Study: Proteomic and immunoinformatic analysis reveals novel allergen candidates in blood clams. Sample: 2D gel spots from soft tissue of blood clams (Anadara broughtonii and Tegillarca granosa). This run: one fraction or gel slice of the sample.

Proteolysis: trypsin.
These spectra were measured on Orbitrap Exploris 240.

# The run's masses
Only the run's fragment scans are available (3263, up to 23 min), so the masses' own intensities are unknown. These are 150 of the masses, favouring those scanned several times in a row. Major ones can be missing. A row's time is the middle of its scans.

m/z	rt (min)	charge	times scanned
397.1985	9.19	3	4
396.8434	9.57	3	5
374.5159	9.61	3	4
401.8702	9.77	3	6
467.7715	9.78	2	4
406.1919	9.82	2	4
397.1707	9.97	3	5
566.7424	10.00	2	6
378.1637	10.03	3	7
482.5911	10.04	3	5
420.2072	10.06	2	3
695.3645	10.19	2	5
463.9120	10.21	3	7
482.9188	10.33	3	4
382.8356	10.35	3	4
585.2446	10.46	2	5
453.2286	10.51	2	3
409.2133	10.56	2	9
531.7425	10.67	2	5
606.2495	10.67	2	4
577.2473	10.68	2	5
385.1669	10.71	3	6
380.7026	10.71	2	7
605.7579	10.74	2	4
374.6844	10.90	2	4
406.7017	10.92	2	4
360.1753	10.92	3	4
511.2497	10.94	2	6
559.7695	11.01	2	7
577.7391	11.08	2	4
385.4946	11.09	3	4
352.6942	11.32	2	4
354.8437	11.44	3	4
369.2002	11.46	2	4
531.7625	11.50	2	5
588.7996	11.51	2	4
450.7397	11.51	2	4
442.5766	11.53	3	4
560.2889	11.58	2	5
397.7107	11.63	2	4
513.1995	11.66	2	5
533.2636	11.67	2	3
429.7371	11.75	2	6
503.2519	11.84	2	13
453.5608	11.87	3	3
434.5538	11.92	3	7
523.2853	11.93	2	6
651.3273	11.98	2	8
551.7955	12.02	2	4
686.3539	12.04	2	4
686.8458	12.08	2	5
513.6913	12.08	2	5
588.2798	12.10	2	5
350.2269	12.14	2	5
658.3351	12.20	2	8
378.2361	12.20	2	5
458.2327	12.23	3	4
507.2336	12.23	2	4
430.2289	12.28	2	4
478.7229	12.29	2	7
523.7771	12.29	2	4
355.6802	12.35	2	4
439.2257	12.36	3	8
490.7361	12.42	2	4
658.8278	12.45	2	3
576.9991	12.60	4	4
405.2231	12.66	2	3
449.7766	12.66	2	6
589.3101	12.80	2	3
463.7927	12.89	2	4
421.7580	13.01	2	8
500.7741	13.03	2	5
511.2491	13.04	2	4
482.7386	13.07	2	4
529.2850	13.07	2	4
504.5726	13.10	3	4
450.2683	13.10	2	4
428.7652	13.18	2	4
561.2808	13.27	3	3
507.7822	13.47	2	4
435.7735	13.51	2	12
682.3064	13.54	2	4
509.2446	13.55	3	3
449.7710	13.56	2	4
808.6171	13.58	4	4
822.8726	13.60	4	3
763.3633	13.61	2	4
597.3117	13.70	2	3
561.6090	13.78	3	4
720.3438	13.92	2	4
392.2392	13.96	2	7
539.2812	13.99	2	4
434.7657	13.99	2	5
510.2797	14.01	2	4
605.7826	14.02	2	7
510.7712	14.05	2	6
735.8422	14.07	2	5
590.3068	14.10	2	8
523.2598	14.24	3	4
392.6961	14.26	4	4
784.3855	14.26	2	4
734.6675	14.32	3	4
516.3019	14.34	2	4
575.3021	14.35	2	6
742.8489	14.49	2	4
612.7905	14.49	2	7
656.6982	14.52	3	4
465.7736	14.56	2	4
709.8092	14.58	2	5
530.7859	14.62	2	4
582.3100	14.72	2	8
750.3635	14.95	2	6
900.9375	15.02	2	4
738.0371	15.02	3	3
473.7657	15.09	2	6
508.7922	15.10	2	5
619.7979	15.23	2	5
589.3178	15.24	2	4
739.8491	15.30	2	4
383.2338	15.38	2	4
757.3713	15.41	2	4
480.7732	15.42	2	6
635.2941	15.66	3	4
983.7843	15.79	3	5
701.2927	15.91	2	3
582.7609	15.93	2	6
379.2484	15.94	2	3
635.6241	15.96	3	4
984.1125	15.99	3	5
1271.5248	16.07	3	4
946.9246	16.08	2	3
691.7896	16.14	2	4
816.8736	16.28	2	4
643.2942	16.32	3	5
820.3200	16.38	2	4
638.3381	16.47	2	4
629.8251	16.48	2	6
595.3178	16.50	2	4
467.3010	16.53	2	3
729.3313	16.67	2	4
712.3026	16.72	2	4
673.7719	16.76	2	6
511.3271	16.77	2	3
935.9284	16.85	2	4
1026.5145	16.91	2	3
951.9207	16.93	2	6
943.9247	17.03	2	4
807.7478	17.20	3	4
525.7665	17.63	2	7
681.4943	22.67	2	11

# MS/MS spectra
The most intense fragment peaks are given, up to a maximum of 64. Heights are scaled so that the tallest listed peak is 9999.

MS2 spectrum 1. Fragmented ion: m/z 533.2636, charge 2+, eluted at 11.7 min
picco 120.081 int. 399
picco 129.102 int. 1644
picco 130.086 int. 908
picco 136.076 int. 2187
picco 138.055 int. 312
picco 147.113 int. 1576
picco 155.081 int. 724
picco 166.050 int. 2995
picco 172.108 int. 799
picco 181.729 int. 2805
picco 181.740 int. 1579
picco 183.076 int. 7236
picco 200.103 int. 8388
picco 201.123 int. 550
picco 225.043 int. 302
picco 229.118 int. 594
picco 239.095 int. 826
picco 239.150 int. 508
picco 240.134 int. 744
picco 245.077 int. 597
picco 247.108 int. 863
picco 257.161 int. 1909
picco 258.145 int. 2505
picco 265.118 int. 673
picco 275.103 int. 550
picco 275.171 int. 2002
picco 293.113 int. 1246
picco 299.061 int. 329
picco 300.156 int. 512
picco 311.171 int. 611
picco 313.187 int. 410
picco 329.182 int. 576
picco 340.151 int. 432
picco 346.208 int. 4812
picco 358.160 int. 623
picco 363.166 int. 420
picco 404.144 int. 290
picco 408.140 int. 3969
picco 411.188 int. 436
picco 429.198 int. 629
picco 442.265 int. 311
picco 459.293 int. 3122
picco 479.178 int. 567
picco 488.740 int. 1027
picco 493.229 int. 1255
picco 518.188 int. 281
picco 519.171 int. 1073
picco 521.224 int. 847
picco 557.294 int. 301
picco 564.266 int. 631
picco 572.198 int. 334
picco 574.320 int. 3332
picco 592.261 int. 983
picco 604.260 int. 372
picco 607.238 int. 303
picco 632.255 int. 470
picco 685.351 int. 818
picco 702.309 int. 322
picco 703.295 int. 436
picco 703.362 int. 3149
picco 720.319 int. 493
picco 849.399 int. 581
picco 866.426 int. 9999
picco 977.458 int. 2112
Fragment assignments: y1-H2O = 129.102; y1-NH3 = 130.086; immonium Y = 136.076; y1 = 147.113; a2 = 172.108; b2-NH3 = 183.076; b2 = 200.103; internal DI-CO = 201.123; internal DI = 229.118; internal ED = 245.077; y2-H2O = 257.161; y2-NH3 = 258.145; internal YE-CO = 265.118; internal YE-H2O = 275.103; y2 = 275.171; internal YE = 293.113; internal DIA = 300.156; internal IAQ = 313.187; y3-NH3 = 329.182; internal EDI-H2O = 340.151; y3 = 346.208; internal EDI = 358.160; b3 = 363.166; internal YED = 408.140; internal EDIA = 429.198; y4-NH3 = 442.265; y4 = 459.293; y8-H2O++ = 488.740; internal YEDI = 521.224; y5-NH3 = 557.294; y5 = 574.320; b5 = 607.238; y6-H2O = 685.351; b6-H2O = 702.309; b6-NH3 = 703.295; y6 = 703.362; b6 = 720.319; y7-NH3 = 849.399; y7 = 866.426; y8-NH3 = 977.458
Candidate: AQYEDIAQK (confidence 0.99)

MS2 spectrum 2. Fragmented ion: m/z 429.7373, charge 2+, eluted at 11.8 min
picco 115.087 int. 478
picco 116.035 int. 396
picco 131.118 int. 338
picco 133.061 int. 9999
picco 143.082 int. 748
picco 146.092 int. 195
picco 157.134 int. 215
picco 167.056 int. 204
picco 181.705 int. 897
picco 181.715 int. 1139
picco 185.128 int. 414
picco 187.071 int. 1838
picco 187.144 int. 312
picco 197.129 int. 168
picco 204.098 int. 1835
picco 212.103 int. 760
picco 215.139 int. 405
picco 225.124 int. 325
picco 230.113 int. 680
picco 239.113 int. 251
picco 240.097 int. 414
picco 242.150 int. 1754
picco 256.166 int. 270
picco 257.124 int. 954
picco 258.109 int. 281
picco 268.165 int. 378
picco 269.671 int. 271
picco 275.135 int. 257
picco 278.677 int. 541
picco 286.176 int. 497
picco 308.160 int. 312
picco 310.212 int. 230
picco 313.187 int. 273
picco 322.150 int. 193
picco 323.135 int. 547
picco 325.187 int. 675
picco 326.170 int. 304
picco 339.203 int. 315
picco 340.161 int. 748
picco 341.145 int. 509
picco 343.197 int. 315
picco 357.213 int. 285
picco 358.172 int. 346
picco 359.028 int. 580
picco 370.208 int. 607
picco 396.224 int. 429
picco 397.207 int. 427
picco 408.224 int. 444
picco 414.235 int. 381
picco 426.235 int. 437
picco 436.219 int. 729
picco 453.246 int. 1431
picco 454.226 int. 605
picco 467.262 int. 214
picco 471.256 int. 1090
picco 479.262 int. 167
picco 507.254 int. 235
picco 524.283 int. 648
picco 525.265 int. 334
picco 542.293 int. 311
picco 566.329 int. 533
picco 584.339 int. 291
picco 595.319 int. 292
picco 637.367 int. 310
Fragment assignments: internal AA-CO = 115.087; y1-NH3 = 116.035; y1 = 133.061; internal AA = 143.082; internal IA-CO = 157.134; internal IA = 185.128; y2-NH3 = 187.071; internal TI-CO = 187.144; internal TI-H2O = 197.129; y2 = 204.098; internal QT-H2O = 212.103; internal TI = 215.139; b2-NH3 = 225.124; internal QT = 230.113; b2 = 242.150; internal IAA = 256.166; y3-H2O = 257.124; y3-NH3 = 258.109; internal TIA-H2O = 268.165; y3 = 275.135; internal TIA = 286.176; internal QTI-H2O = 325.187; internal QQT-H2O = 340.161; internal QTI = 343.197; internal TIAA = 357.213; internal QQT = 358.172; b3 = 370.208; internal QTIA = 414.235; b4-H2O = 453.246; b4-NH3 = 454.226; b4 = 471.256; b5-H2O = 566.329; b5 = 584.339; b6-H2O = 637.367
Candidate: IQQTIAAN (confidence 0.99)

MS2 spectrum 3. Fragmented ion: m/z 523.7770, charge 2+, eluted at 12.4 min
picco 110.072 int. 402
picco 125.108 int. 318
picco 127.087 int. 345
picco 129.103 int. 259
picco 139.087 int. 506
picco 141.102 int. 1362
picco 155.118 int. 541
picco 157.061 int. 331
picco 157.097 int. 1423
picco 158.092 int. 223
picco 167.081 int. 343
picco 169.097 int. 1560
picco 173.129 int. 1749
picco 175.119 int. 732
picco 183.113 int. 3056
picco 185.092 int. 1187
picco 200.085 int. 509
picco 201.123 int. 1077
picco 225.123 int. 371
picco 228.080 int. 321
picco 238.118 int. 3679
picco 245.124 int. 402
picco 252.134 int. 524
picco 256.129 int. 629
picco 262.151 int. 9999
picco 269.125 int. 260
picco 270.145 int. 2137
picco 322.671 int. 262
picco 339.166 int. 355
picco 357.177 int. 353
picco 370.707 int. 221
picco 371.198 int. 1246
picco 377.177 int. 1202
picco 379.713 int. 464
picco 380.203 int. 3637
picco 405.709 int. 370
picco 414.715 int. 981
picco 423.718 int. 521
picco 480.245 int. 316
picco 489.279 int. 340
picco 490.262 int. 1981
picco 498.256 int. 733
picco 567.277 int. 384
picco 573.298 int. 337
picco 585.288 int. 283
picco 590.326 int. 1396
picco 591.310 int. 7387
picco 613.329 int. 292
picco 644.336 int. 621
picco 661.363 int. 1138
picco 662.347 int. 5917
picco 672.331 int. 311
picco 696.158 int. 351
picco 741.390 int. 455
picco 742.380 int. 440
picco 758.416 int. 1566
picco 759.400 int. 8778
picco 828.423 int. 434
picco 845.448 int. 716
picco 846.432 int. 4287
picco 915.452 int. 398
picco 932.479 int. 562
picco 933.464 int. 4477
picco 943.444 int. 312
Fragment assignments: internal PA-CO = 141.102; internal SP-CO = 157.097; y1-NH3 = 158.092; internal SP-H2O = 167.081; internal PA = 169.097; a2 = 173.129; y1 = 175.119; b2-H2O = 183.113; internal SP = 185.092; b2 = 201.123; internal SPA-H2O = 238.118; y2-NH3 = 245.124; internal SPA = 256.129; y2 = 262.151; b3-H2O = 270.145; y6-H2O++ = 322.671; internal SPAT = 357.177; y7-H2O++ = 371.198; y3 = 377.177; y7++ = 380.203; y8-H2O++ = 414.715; y8++ = 423.718; y4 = 490.262; internal PATLN[Deamidated] = 498.256; y5-H2O = 573.298; internal PATLN[Deamidated]S = 585.288; y5 = 591.310; y6-H2O = 644.336; y6 = 662.347; y7-H2O = 741.390; y7-NH3 = 742.380; y7 = 759.400; y8-H2O = 828.423; y8 = 846.432; y9-H2O = 915.452; y9 = 933.464
Candidate: LSSPATLN[Deamidated]SR (confidence 0.99)

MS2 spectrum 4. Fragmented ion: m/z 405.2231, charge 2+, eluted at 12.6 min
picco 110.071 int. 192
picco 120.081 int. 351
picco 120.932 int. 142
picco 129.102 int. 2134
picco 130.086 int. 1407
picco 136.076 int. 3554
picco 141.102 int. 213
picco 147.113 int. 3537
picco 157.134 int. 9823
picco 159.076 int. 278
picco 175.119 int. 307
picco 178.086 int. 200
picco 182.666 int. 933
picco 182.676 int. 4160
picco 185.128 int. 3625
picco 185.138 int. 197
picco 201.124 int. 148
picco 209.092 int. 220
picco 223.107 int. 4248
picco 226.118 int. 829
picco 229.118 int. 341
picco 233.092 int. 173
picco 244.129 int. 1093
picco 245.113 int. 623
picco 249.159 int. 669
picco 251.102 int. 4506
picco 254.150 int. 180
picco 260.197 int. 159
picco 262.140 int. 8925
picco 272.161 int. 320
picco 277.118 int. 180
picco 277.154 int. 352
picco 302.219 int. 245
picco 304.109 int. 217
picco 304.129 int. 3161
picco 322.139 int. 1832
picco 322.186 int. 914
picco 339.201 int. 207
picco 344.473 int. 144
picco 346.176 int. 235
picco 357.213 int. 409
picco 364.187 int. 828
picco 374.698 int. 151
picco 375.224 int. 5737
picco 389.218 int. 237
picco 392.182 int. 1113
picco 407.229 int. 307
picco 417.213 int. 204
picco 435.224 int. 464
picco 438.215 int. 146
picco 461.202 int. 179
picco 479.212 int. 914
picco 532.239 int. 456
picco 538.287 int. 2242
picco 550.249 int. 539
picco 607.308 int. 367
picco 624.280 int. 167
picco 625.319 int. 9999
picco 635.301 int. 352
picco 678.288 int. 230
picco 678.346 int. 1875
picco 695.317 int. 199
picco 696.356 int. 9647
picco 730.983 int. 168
Fragment assignments: y1-H2O = 129.102; y1-NH3 = 130.086; immonium Y = 136.076; y1 = 147.113; a2 = 157.134; internal AS = 159.076; b2 = 185.128; internal LD-CO = 201.124; internal SY-CO = 223.107; internal LD = 229.118; internal SY-H2O = 233.092; y2-H2O = 244.129; y2-NH3 = 245.113; internal YL-CO = 249.159; internal SY = 251.102; b3-H2O = 254.150; y2 = 262.140; b3 = 272.161; internal YL = 277.154; internal ASY-H2O = 304.129; internal ASY = 322.139; internal SYL-H2O = 346.176; y3-H2O = 357.213; internal SYL = 364.187; y3 = 375.224; internal YLD = 392.182; a4 = 407.229; b4-H2O = 417.213; b4 = 435.224; internal SYLD = 479.212; y4 = 538.287; y5-H2O = 607.308; y5 = 625.319; y6-H2O = 678.346; y6 = 696.356
Candidate: LASYLDK (confidence 0.99)

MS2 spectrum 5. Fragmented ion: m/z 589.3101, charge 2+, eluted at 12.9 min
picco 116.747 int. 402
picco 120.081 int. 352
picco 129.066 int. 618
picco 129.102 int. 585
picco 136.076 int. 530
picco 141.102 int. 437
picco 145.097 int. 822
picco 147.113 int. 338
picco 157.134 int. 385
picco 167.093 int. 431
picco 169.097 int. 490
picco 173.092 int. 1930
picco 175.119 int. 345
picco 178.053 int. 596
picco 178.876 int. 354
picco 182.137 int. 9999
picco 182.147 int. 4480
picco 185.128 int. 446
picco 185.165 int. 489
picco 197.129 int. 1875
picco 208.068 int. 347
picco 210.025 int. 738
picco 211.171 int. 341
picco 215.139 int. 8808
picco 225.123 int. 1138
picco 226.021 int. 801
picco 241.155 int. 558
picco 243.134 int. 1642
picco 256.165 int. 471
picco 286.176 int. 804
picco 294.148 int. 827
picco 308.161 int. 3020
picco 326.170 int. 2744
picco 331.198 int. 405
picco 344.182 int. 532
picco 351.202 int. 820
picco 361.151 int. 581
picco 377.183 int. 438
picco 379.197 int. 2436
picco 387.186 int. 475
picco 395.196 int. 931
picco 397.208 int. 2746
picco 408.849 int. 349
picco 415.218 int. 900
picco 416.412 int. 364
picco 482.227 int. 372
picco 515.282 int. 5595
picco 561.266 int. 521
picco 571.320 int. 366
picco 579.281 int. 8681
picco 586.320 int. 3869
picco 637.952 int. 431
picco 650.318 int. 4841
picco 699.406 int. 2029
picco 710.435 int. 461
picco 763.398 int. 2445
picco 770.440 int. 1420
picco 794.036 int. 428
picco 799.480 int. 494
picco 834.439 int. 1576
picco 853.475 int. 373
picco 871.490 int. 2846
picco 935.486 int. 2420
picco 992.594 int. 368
Fragment assignments: y1-H2O = 129.102; internal AP-CO = 141.102; internal TA-CO = 145.097; y1 = 147.113; internal AL-CO = 157.134; internal AP = 169.097; internal TA = 173.092; internal AL = 185.128; a2 = 215.139; b2-H2O = 225.123; b2 = 243.134; internal ALA = 256.165; internal ITA = 286.176; y2 = 294.148; b3-H2O = 326.170; y3-CH4SO = 331.198; b3 = 344.182; y3-H2O = 377.183; y3 = 395.196; b4-H2O = 397.208; b4 = 415.218; y4 = 482.227; y5-CH4SO = 515.282; y5-H2O = 561.266; y5 = 579.281; y6-CH4SO = 586.320; y6 = 650.318; y7-CH4SO = 699.406; y7 = 763.398; y8-CH4SO = 770.440; y8 = 834.439; y9-CH4SO = 871.490; y9 = 935.486
Candidate: EITALAPSTM[Oxidation]K (confidence 0.99)

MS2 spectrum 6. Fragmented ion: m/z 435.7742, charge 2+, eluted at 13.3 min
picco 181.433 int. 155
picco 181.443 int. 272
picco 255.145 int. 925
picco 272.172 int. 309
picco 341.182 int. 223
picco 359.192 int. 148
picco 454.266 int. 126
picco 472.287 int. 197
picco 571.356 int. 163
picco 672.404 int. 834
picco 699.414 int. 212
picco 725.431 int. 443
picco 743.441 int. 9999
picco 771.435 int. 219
Fragment assignments: y2-NH3 = 255.145; y2 = 272.172; internal ATVS = 359.192; y4 = 472.287; y5 = 571.356; y6 = 672.404; y7-H2O = 725.431; y7 = 743.441
Candidate: [Dimethyl]-VATVSLPR (confidence 0.90)

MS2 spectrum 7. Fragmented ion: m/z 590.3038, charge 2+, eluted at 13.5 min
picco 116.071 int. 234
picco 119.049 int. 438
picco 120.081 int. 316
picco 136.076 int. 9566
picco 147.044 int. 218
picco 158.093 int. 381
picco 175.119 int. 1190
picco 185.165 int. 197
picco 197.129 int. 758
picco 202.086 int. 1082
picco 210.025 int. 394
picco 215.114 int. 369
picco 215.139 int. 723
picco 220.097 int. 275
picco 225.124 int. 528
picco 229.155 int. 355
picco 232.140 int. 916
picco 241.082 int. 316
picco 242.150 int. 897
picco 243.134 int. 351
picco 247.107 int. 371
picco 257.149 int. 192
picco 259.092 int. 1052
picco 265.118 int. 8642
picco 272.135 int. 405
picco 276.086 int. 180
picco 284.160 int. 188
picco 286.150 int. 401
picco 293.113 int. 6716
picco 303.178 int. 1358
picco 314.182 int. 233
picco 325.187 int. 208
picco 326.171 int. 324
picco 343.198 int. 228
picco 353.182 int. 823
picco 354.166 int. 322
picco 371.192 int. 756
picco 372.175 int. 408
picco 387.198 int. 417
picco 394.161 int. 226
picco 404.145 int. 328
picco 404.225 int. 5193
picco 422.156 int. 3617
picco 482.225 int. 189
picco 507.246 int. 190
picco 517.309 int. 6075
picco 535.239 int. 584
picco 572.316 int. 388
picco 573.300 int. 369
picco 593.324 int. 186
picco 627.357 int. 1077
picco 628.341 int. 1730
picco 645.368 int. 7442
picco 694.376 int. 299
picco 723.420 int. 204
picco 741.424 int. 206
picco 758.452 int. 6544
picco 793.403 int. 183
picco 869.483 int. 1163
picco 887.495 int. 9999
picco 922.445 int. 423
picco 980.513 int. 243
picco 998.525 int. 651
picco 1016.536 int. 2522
Fragment assignments: immonium Y = 136.076; y1-NH3 = 158.093; y1 = 175.119; internal IT-H2O = 197.129; y2-NH3 = 215.114; internal IT = 215.139; internal EL-H2O = 225.124; y2 = 232.140; internal EE-H2O = 241.082; internal LQ = 242.150; internal EL = 243.134; internal EE = 259.092; a2 = 265.118; y3-NH3 = 286.150; b2 = 293.113; y3 = 303.178; y6-H2O++ = 314.182; internal QIT-H2O = 325.187; internal QIT = 343.198; internal ELQ-H2O = 353.182; internal EEL-H2O = 354.166; internal ELQ = 371.192; internal EEL = 372.175; y4-NH3 = 387.198; a3 = 394.161; b3-H2O = 404.145; y4 = 404.225; b3 = 422.156; a4 = 507.246; y5 = 517.309; b4 = 535.239; y6-H2O = 627.357; y6-NH3 = 628.341; y6 = 645.368; y7-NH3 = 741.424; y7 = 758.452; y8-H2O = 869.483; y8 = 887.495; y9-H2O = 998.525; y9 = 1016.536
Candidate: YEELQITAGR (confidence 0.99)

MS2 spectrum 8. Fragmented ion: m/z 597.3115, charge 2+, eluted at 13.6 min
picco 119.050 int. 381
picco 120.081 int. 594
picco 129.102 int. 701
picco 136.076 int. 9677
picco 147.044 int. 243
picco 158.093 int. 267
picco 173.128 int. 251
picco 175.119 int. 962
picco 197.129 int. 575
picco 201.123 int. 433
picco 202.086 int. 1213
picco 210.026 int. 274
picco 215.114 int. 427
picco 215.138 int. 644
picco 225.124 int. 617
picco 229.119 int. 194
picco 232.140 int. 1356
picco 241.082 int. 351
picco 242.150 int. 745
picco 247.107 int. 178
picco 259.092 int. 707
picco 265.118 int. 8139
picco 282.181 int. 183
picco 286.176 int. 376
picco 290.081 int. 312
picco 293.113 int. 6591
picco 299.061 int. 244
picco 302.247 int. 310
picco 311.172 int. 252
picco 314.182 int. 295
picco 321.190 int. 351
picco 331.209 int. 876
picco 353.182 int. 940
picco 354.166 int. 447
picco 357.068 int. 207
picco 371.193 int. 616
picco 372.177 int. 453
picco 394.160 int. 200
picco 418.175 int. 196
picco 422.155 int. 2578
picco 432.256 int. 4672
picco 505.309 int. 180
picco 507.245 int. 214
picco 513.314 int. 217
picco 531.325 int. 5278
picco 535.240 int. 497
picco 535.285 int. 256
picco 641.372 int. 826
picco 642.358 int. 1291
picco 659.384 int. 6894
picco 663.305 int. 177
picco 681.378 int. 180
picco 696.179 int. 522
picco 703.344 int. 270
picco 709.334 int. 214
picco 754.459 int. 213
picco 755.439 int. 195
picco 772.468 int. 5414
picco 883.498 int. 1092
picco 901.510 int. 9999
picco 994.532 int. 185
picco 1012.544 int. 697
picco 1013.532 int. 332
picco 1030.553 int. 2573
Fragment assignments: immonium Y = 136.076; y1-NH3 = 158.093; internal VT-CO = 173.128; y1 = 175.119; internal VT = 201.123; y2-NH3 = 215.114; y2 = 232.140; internal EE-H2O = 241.082; internal LQ = 242.150; internal EE = 259.092; a2 = 265.118; b2 = 293.113; y3-NH3 = 314.182; y6-H2O++ = 321.190; y3 = 331.209; internal ELQ-H2O = 353.182; internal EEL-H2O = 354.166; internal ELQ = 371.193; internal EEL = 372.177; a3 = 394.160; b3 = 422.155; y4 = 432.256; a4 = 507.245; y5-H2O = 513.314; y5 = 531.325; b4 = 535.240; y6-H2O = 641.372; y6-NH3 = 642.358; y6 = 659.384; b5 = 663.305; y7-H2O = 754.459; y7-NH3 = 755.439; y7 = 772.468; y8-H2O = 883.498; y8 = 901.510; y9-H2O = 1012.544; y9-NH3 = 1013.532; y9 = 1030.553
Candidate: YEELQVTVGR (confidence 0.99)

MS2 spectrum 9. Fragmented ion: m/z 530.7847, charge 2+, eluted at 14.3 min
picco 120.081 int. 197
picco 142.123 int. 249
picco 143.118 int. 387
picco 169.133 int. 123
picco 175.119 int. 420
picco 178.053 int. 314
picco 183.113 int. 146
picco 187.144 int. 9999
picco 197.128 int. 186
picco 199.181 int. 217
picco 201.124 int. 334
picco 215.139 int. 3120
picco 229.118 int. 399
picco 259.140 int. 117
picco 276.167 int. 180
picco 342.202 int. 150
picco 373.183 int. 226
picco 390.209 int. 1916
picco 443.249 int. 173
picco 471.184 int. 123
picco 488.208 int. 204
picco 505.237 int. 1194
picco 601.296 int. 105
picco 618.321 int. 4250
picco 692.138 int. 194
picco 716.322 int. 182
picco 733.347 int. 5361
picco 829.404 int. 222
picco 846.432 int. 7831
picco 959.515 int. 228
Fragment assignments: y1 = 175.119; a2 = 187.144; b2-H2O = 197.128; internal LD-CO = 201.124; b2 = 215.139; internal LD = 229.118; y2-NH3 = 259.140; y2 = 276.167; internal LLD = 342.202; y3-NH3 = 373.183; y3 = 390.209; b4 = 443.249; y4-NH3 = 488.208; y4 = 505.237; y5-NH3 = 601.296; y5 = 618.321; y6-NH3 = 716.322; y6 = 733.347; y7-NH3 = 829.404; y7 = 846.432; y8 = 959.515
Candidate: TLLDIDNTR (confidence 0.99)

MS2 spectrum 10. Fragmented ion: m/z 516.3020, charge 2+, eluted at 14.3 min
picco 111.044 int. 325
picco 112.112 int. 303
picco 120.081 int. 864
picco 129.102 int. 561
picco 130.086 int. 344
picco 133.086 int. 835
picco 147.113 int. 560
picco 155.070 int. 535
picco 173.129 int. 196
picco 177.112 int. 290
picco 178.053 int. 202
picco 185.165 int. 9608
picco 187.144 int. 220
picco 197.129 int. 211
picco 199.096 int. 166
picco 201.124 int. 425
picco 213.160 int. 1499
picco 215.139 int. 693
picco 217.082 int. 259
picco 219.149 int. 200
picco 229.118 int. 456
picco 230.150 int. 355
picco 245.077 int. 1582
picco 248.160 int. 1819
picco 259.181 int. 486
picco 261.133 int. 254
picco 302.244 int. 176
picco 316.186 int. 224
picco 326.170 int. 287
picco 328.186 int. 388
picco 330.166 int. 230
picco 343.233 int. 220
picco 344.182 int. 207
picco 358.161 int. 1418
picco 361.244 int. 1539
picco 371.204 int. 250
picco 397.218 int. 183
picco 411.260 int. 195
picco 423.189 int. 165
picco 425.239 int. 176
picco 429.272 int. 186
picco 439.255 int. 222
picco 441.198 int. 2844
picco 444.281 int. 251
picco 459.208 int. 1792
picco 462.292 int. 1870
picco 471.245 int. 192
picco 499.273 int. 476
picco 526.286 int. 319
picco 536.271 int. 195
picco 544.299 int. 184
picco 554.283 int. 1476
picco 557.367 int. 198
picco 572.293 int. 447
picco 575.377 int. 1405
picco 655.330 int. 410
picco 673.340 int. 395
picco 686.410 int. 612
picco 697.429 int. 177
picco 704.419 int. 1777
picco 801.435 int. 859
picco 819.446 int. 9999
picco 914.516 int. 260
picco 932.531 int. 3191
Fragment assignments: y1-H2O = 129.102; y1-NH3 = 130.086; y1 = 147.113; a2 = 185.165; internal LT-CO = 187.144; internal LT-H2O = 197.129; internal LD-CO = 201.124; b2 = 213.160; internal LT = 215.139; internal DE-CO = 217.082; internal LD = 229.118; y2-H2O = 230.150; internal DE = 245.077; y2 = 248.160; internal TLT = 316.186; internal ELT-H2O = 326.170; b3 = 328.186; y3-H2O = 343.233; internal ELT = 344.182; internal LDE = 358.161; y3 = 361.244; internal LTLT = 429.272; y4-H2O = 444.281; internal DELT = 459.208; y4 = 462.292; internal LDEL = 471.245; y5-H2O = 557.367; y5 = 575.377; y6-H2O = 686.410; y6 = 704.419; y7-H2O = 801.435; y7 = 819.446; y8-H2O = 914.516; y8 = 932.531
Candidate: VLDELTLTK (confidence 0.99)

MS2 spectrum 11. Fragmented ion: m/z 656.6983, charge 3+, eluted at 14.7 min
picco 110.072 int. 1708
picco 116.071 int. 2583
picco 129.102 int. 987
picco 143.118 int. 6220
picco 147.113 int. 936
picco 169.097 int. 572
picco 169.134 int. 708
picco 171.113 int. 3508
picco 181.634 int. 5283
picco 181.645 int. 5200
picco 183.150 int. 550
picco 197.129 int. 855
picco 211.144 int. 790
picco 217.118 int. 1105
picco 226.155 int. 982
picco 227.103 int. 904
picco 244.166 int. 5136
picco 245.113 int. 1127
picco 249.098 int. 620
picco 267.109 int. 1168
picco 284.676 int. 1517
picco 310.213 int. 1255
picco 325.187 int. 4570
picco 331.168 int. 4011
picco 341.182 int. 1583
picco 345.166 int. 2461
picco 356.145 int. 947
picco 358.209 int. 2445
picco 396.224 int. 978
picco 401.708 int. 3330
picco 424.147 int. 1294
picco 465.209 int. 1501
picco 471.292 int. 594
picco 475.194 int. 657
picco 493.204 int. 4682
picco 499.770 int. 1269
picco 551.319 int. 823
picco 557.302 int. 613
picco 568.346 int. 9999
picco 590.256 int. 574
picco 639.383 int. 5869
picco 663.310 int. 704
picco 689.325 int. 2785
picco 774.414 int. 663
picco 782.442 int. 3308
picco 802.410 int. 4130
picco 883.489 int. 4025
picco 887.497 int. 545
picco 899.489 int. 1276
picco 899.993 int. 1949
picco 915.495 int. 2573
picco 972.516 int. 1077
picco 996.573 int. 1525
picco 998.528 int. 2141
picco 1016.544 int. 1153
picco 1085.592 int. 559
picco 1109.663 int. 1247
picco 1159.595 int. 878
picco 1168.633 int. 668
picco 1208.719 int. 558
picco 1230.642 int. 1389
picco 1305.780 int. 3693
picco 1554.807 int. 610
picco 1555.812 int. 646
Fragment assignments: immonium H = 110.072; y1-H2O = 129.102; a2 = 143.118; y1 = 147.113; b2 = 171.113; y2-H2O = 226.155; y2 = 244.166; y5++ = 284.676; internal PLN = 325.187; y3-NH3 = 341.182; internal PEE = 356.145; y3 = 358.209; internal APLN = 396.224; y4 = 471.292; internal PEEH = 493.204; y5-NH3 = 551.319; y5 = 568.346; internal PEEHP = 590.256; y6 = 639.383; b6 = 663.310; y16++ = 899.489; y16++ 13C = 899.993; y11 = 1208.719; y12 = 1305.780
Candidate: VAPEEHPILLTEAPLNPK (confidence 0.99)

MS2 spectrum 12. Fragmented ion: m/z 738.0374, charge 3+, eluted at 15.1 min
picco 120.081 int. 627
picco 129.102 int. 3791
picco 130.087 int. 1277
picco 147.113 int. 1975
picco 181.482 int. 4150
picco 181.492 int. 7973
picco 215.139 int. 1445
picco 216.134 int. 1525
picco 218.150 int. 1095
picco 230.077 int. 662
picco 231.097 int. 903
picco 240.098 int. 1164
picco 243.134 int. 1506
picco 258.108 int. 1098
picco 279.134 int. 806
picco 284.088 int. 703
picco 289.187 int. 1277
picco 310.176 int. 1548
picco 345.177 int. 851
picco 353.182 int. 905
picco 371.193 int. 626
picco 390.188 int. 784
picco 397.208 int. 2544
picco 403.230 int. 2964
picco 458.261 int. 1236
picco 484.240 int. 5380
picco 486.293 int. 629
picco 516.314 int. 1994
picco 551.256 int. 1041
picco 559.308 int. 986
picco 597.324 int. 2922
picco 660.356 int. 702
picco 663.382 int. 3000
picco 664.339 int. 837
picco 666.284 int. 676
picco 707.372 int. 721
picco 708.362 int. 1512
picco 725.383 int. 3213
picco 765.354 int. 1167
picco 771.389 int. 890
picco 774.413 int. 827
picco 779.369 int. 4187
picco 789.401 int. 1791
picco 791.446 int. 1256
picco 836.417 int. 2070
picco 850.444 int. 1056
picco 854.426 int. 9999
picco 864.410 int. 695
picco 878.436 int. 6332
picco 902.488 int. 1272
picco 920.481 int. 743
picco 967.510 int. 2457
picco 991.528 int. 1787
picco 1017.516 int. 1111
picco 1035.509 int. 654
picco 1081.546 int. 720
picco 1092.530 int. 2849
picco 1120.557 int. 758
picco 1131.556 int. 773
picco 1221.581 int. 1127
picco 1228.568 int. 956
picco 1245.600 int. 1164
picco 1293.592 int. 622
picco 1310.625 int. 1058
Fragment assignments: y1-H2O = 129.102; y1-NH3 = 130.087; y1 = 147.113; internal LT = 215.139; b2 = 216.134; internal DN = 230.077; internal TE = 231.097; internal EQ-H2O = 240.098; internal EL = 243.134; internal EQ = 258.108; y2 = 310.176; b3 = 345.177; internal IEQ-H2O = 353.182; internal IEQ = 371.193; y3 = 397.208; b4 = 458.261; y4 = 484.240; b5 = 559.308; y5 = 597.324; b6 = 660.356; y6-H2O = 707.372; y6-NH3 = 708.362; y6 = 725.383; b7-H2O = 771.389; b7 = 789.401; y7-H2O = 836.417; y7 = 854.426; b8 = 902.488; y8 = 967.510; b9 = 1017.516; y9 = 1081.546; b10 = 1131.556; b11-NH3 = 1228.568; b11 = 1245.600; y11-NH3 = 1293.592; y11 = 1310.625
Candidate: SKELTTEIDNNIEQISSYK (confidence 0.99)

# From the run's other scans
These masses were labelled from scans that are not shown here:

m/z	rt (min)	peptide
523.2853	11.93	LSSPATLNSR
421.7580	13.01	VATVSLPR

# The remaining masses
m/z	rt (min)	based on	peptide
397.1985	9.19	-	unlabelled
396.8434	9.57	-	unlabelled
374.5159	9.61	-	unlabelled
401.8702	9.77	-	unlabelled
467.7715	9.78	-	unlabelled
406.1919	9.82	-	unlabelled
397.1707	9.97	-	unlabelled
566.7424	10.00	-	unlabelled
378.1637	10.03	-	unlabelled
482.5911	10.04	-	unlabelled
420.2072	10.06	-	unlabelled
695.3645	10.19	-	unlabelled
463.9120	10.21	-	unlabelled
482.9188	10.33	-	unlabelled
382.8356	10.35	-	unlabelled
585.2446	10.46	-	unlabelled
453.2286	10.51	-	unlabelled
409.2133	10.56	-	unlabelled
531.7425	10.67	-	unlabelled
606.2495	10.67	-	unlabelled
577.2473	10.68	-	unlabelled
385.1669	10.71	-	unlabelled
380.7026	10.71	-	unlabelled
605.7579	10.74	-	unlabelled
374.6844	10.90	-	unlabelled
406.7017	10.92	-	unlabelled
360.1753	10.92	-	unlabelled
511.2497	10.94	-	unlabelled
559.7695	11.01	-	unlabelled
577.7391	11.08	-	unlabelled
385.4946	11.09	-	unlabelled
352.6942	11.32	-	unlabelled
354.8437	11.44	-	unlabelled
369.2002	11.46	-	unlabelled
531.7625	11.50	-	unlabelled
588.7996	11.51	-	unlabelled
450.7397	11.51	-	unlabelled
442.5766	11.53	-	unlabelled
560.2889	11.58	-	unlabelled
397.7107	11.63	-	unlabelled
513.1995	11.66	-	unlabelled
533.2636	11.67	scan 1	AQYEDIAQK
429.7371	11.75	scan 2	IQQTIAAN
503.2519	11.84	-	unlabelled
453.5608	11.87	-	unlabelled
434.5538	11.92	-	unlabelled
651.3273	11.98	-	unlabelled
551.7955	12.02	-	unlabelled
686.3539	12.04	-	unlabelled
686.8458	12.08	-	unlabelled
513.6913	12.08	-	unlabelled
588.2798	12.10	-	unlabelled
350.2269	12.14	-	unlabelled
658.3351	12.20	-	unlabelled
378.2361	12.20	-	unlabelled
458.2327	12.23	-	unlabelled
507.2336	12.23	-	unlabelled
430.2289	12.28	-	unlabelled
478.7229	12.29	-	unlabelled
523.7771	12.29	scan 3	LSSPATLN[Deamidated]SR
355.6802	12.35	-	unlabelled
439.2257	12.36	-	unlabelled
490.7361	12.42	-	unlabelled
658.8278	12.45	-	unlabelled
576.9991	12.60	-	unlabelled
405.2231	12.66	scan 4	LASYLDK
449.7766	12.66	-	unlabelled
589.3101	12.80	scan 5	EITALAPSTM[Oxidation]K
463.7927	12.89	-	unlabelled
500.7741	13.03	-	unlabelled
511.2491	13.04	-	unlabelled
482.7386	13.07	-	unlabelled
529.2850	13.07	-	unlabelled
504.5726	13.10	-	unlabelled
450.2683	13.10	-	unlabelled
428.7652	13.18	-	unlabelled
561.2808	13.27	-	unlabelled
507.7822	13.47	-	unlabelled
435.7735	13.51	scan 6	[Dimethyl]-VATVSLPR
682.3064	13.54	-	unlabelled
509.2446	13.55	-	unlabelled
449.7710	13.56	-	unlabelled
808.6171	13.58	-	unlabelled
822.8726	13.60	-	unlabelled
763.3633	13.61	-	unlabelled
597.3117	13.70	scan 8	YEELQVTVGR
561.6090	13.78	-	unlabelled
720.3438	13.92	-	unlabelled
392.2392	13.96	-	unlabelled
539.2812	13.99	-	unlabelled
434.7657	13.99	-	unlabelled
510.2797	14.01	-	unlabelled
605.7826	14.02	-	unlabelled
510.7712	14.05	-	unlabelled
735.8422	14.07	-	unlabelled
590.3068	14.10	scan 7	YEELQITAGR
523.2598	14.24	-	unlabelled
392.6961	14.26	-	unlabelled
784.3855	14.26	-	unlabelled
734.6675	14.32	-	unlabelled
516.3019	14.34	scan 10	VLDELTLTK
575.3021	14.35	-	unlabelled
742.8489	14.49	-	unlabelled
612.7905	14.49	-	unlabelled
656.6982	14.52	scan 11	VAPEEHPILLTEAPLNPK
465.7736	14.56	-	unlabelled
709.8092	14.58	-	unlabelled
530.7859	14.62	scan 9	TLLDIDNTR
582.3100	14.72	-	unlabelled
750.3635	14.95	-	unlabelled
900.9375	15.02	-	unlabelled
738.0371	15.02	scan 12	SKELTTEIDNNIEQISSYK
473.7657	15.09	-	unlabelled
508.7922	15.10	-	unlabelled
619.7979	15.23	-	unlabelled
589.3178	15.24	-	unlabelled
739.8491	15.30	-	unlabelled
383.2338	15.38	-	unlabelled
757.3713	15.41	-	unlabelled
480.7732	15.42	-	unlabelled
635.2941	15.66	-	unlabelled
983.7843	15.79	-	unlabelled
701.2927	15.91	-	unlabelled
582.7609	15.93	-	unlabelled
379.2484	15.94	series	probably a PEG-type polymer or detergent, in a series 44.026 Da apart in neutral mass
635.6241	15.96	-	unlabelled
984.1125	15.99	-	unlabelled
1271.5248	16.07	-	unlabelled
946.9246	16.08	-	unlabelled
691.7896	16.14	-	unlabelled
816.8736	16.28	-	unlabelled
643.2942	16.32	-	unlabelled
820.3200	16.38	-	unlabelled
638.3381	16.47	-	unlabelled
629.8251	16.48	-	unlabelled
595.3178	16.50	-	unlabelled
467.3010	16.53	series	probably a PEG-type polymer or detergent, in a series 44.026 Da apart in neutral mass
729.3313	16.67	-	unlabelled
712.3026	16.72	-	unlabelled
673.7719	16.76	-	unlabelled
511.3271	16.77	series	probably a PEG-type polymer or detergent, in a series 44.026 Da apart in neutral mass
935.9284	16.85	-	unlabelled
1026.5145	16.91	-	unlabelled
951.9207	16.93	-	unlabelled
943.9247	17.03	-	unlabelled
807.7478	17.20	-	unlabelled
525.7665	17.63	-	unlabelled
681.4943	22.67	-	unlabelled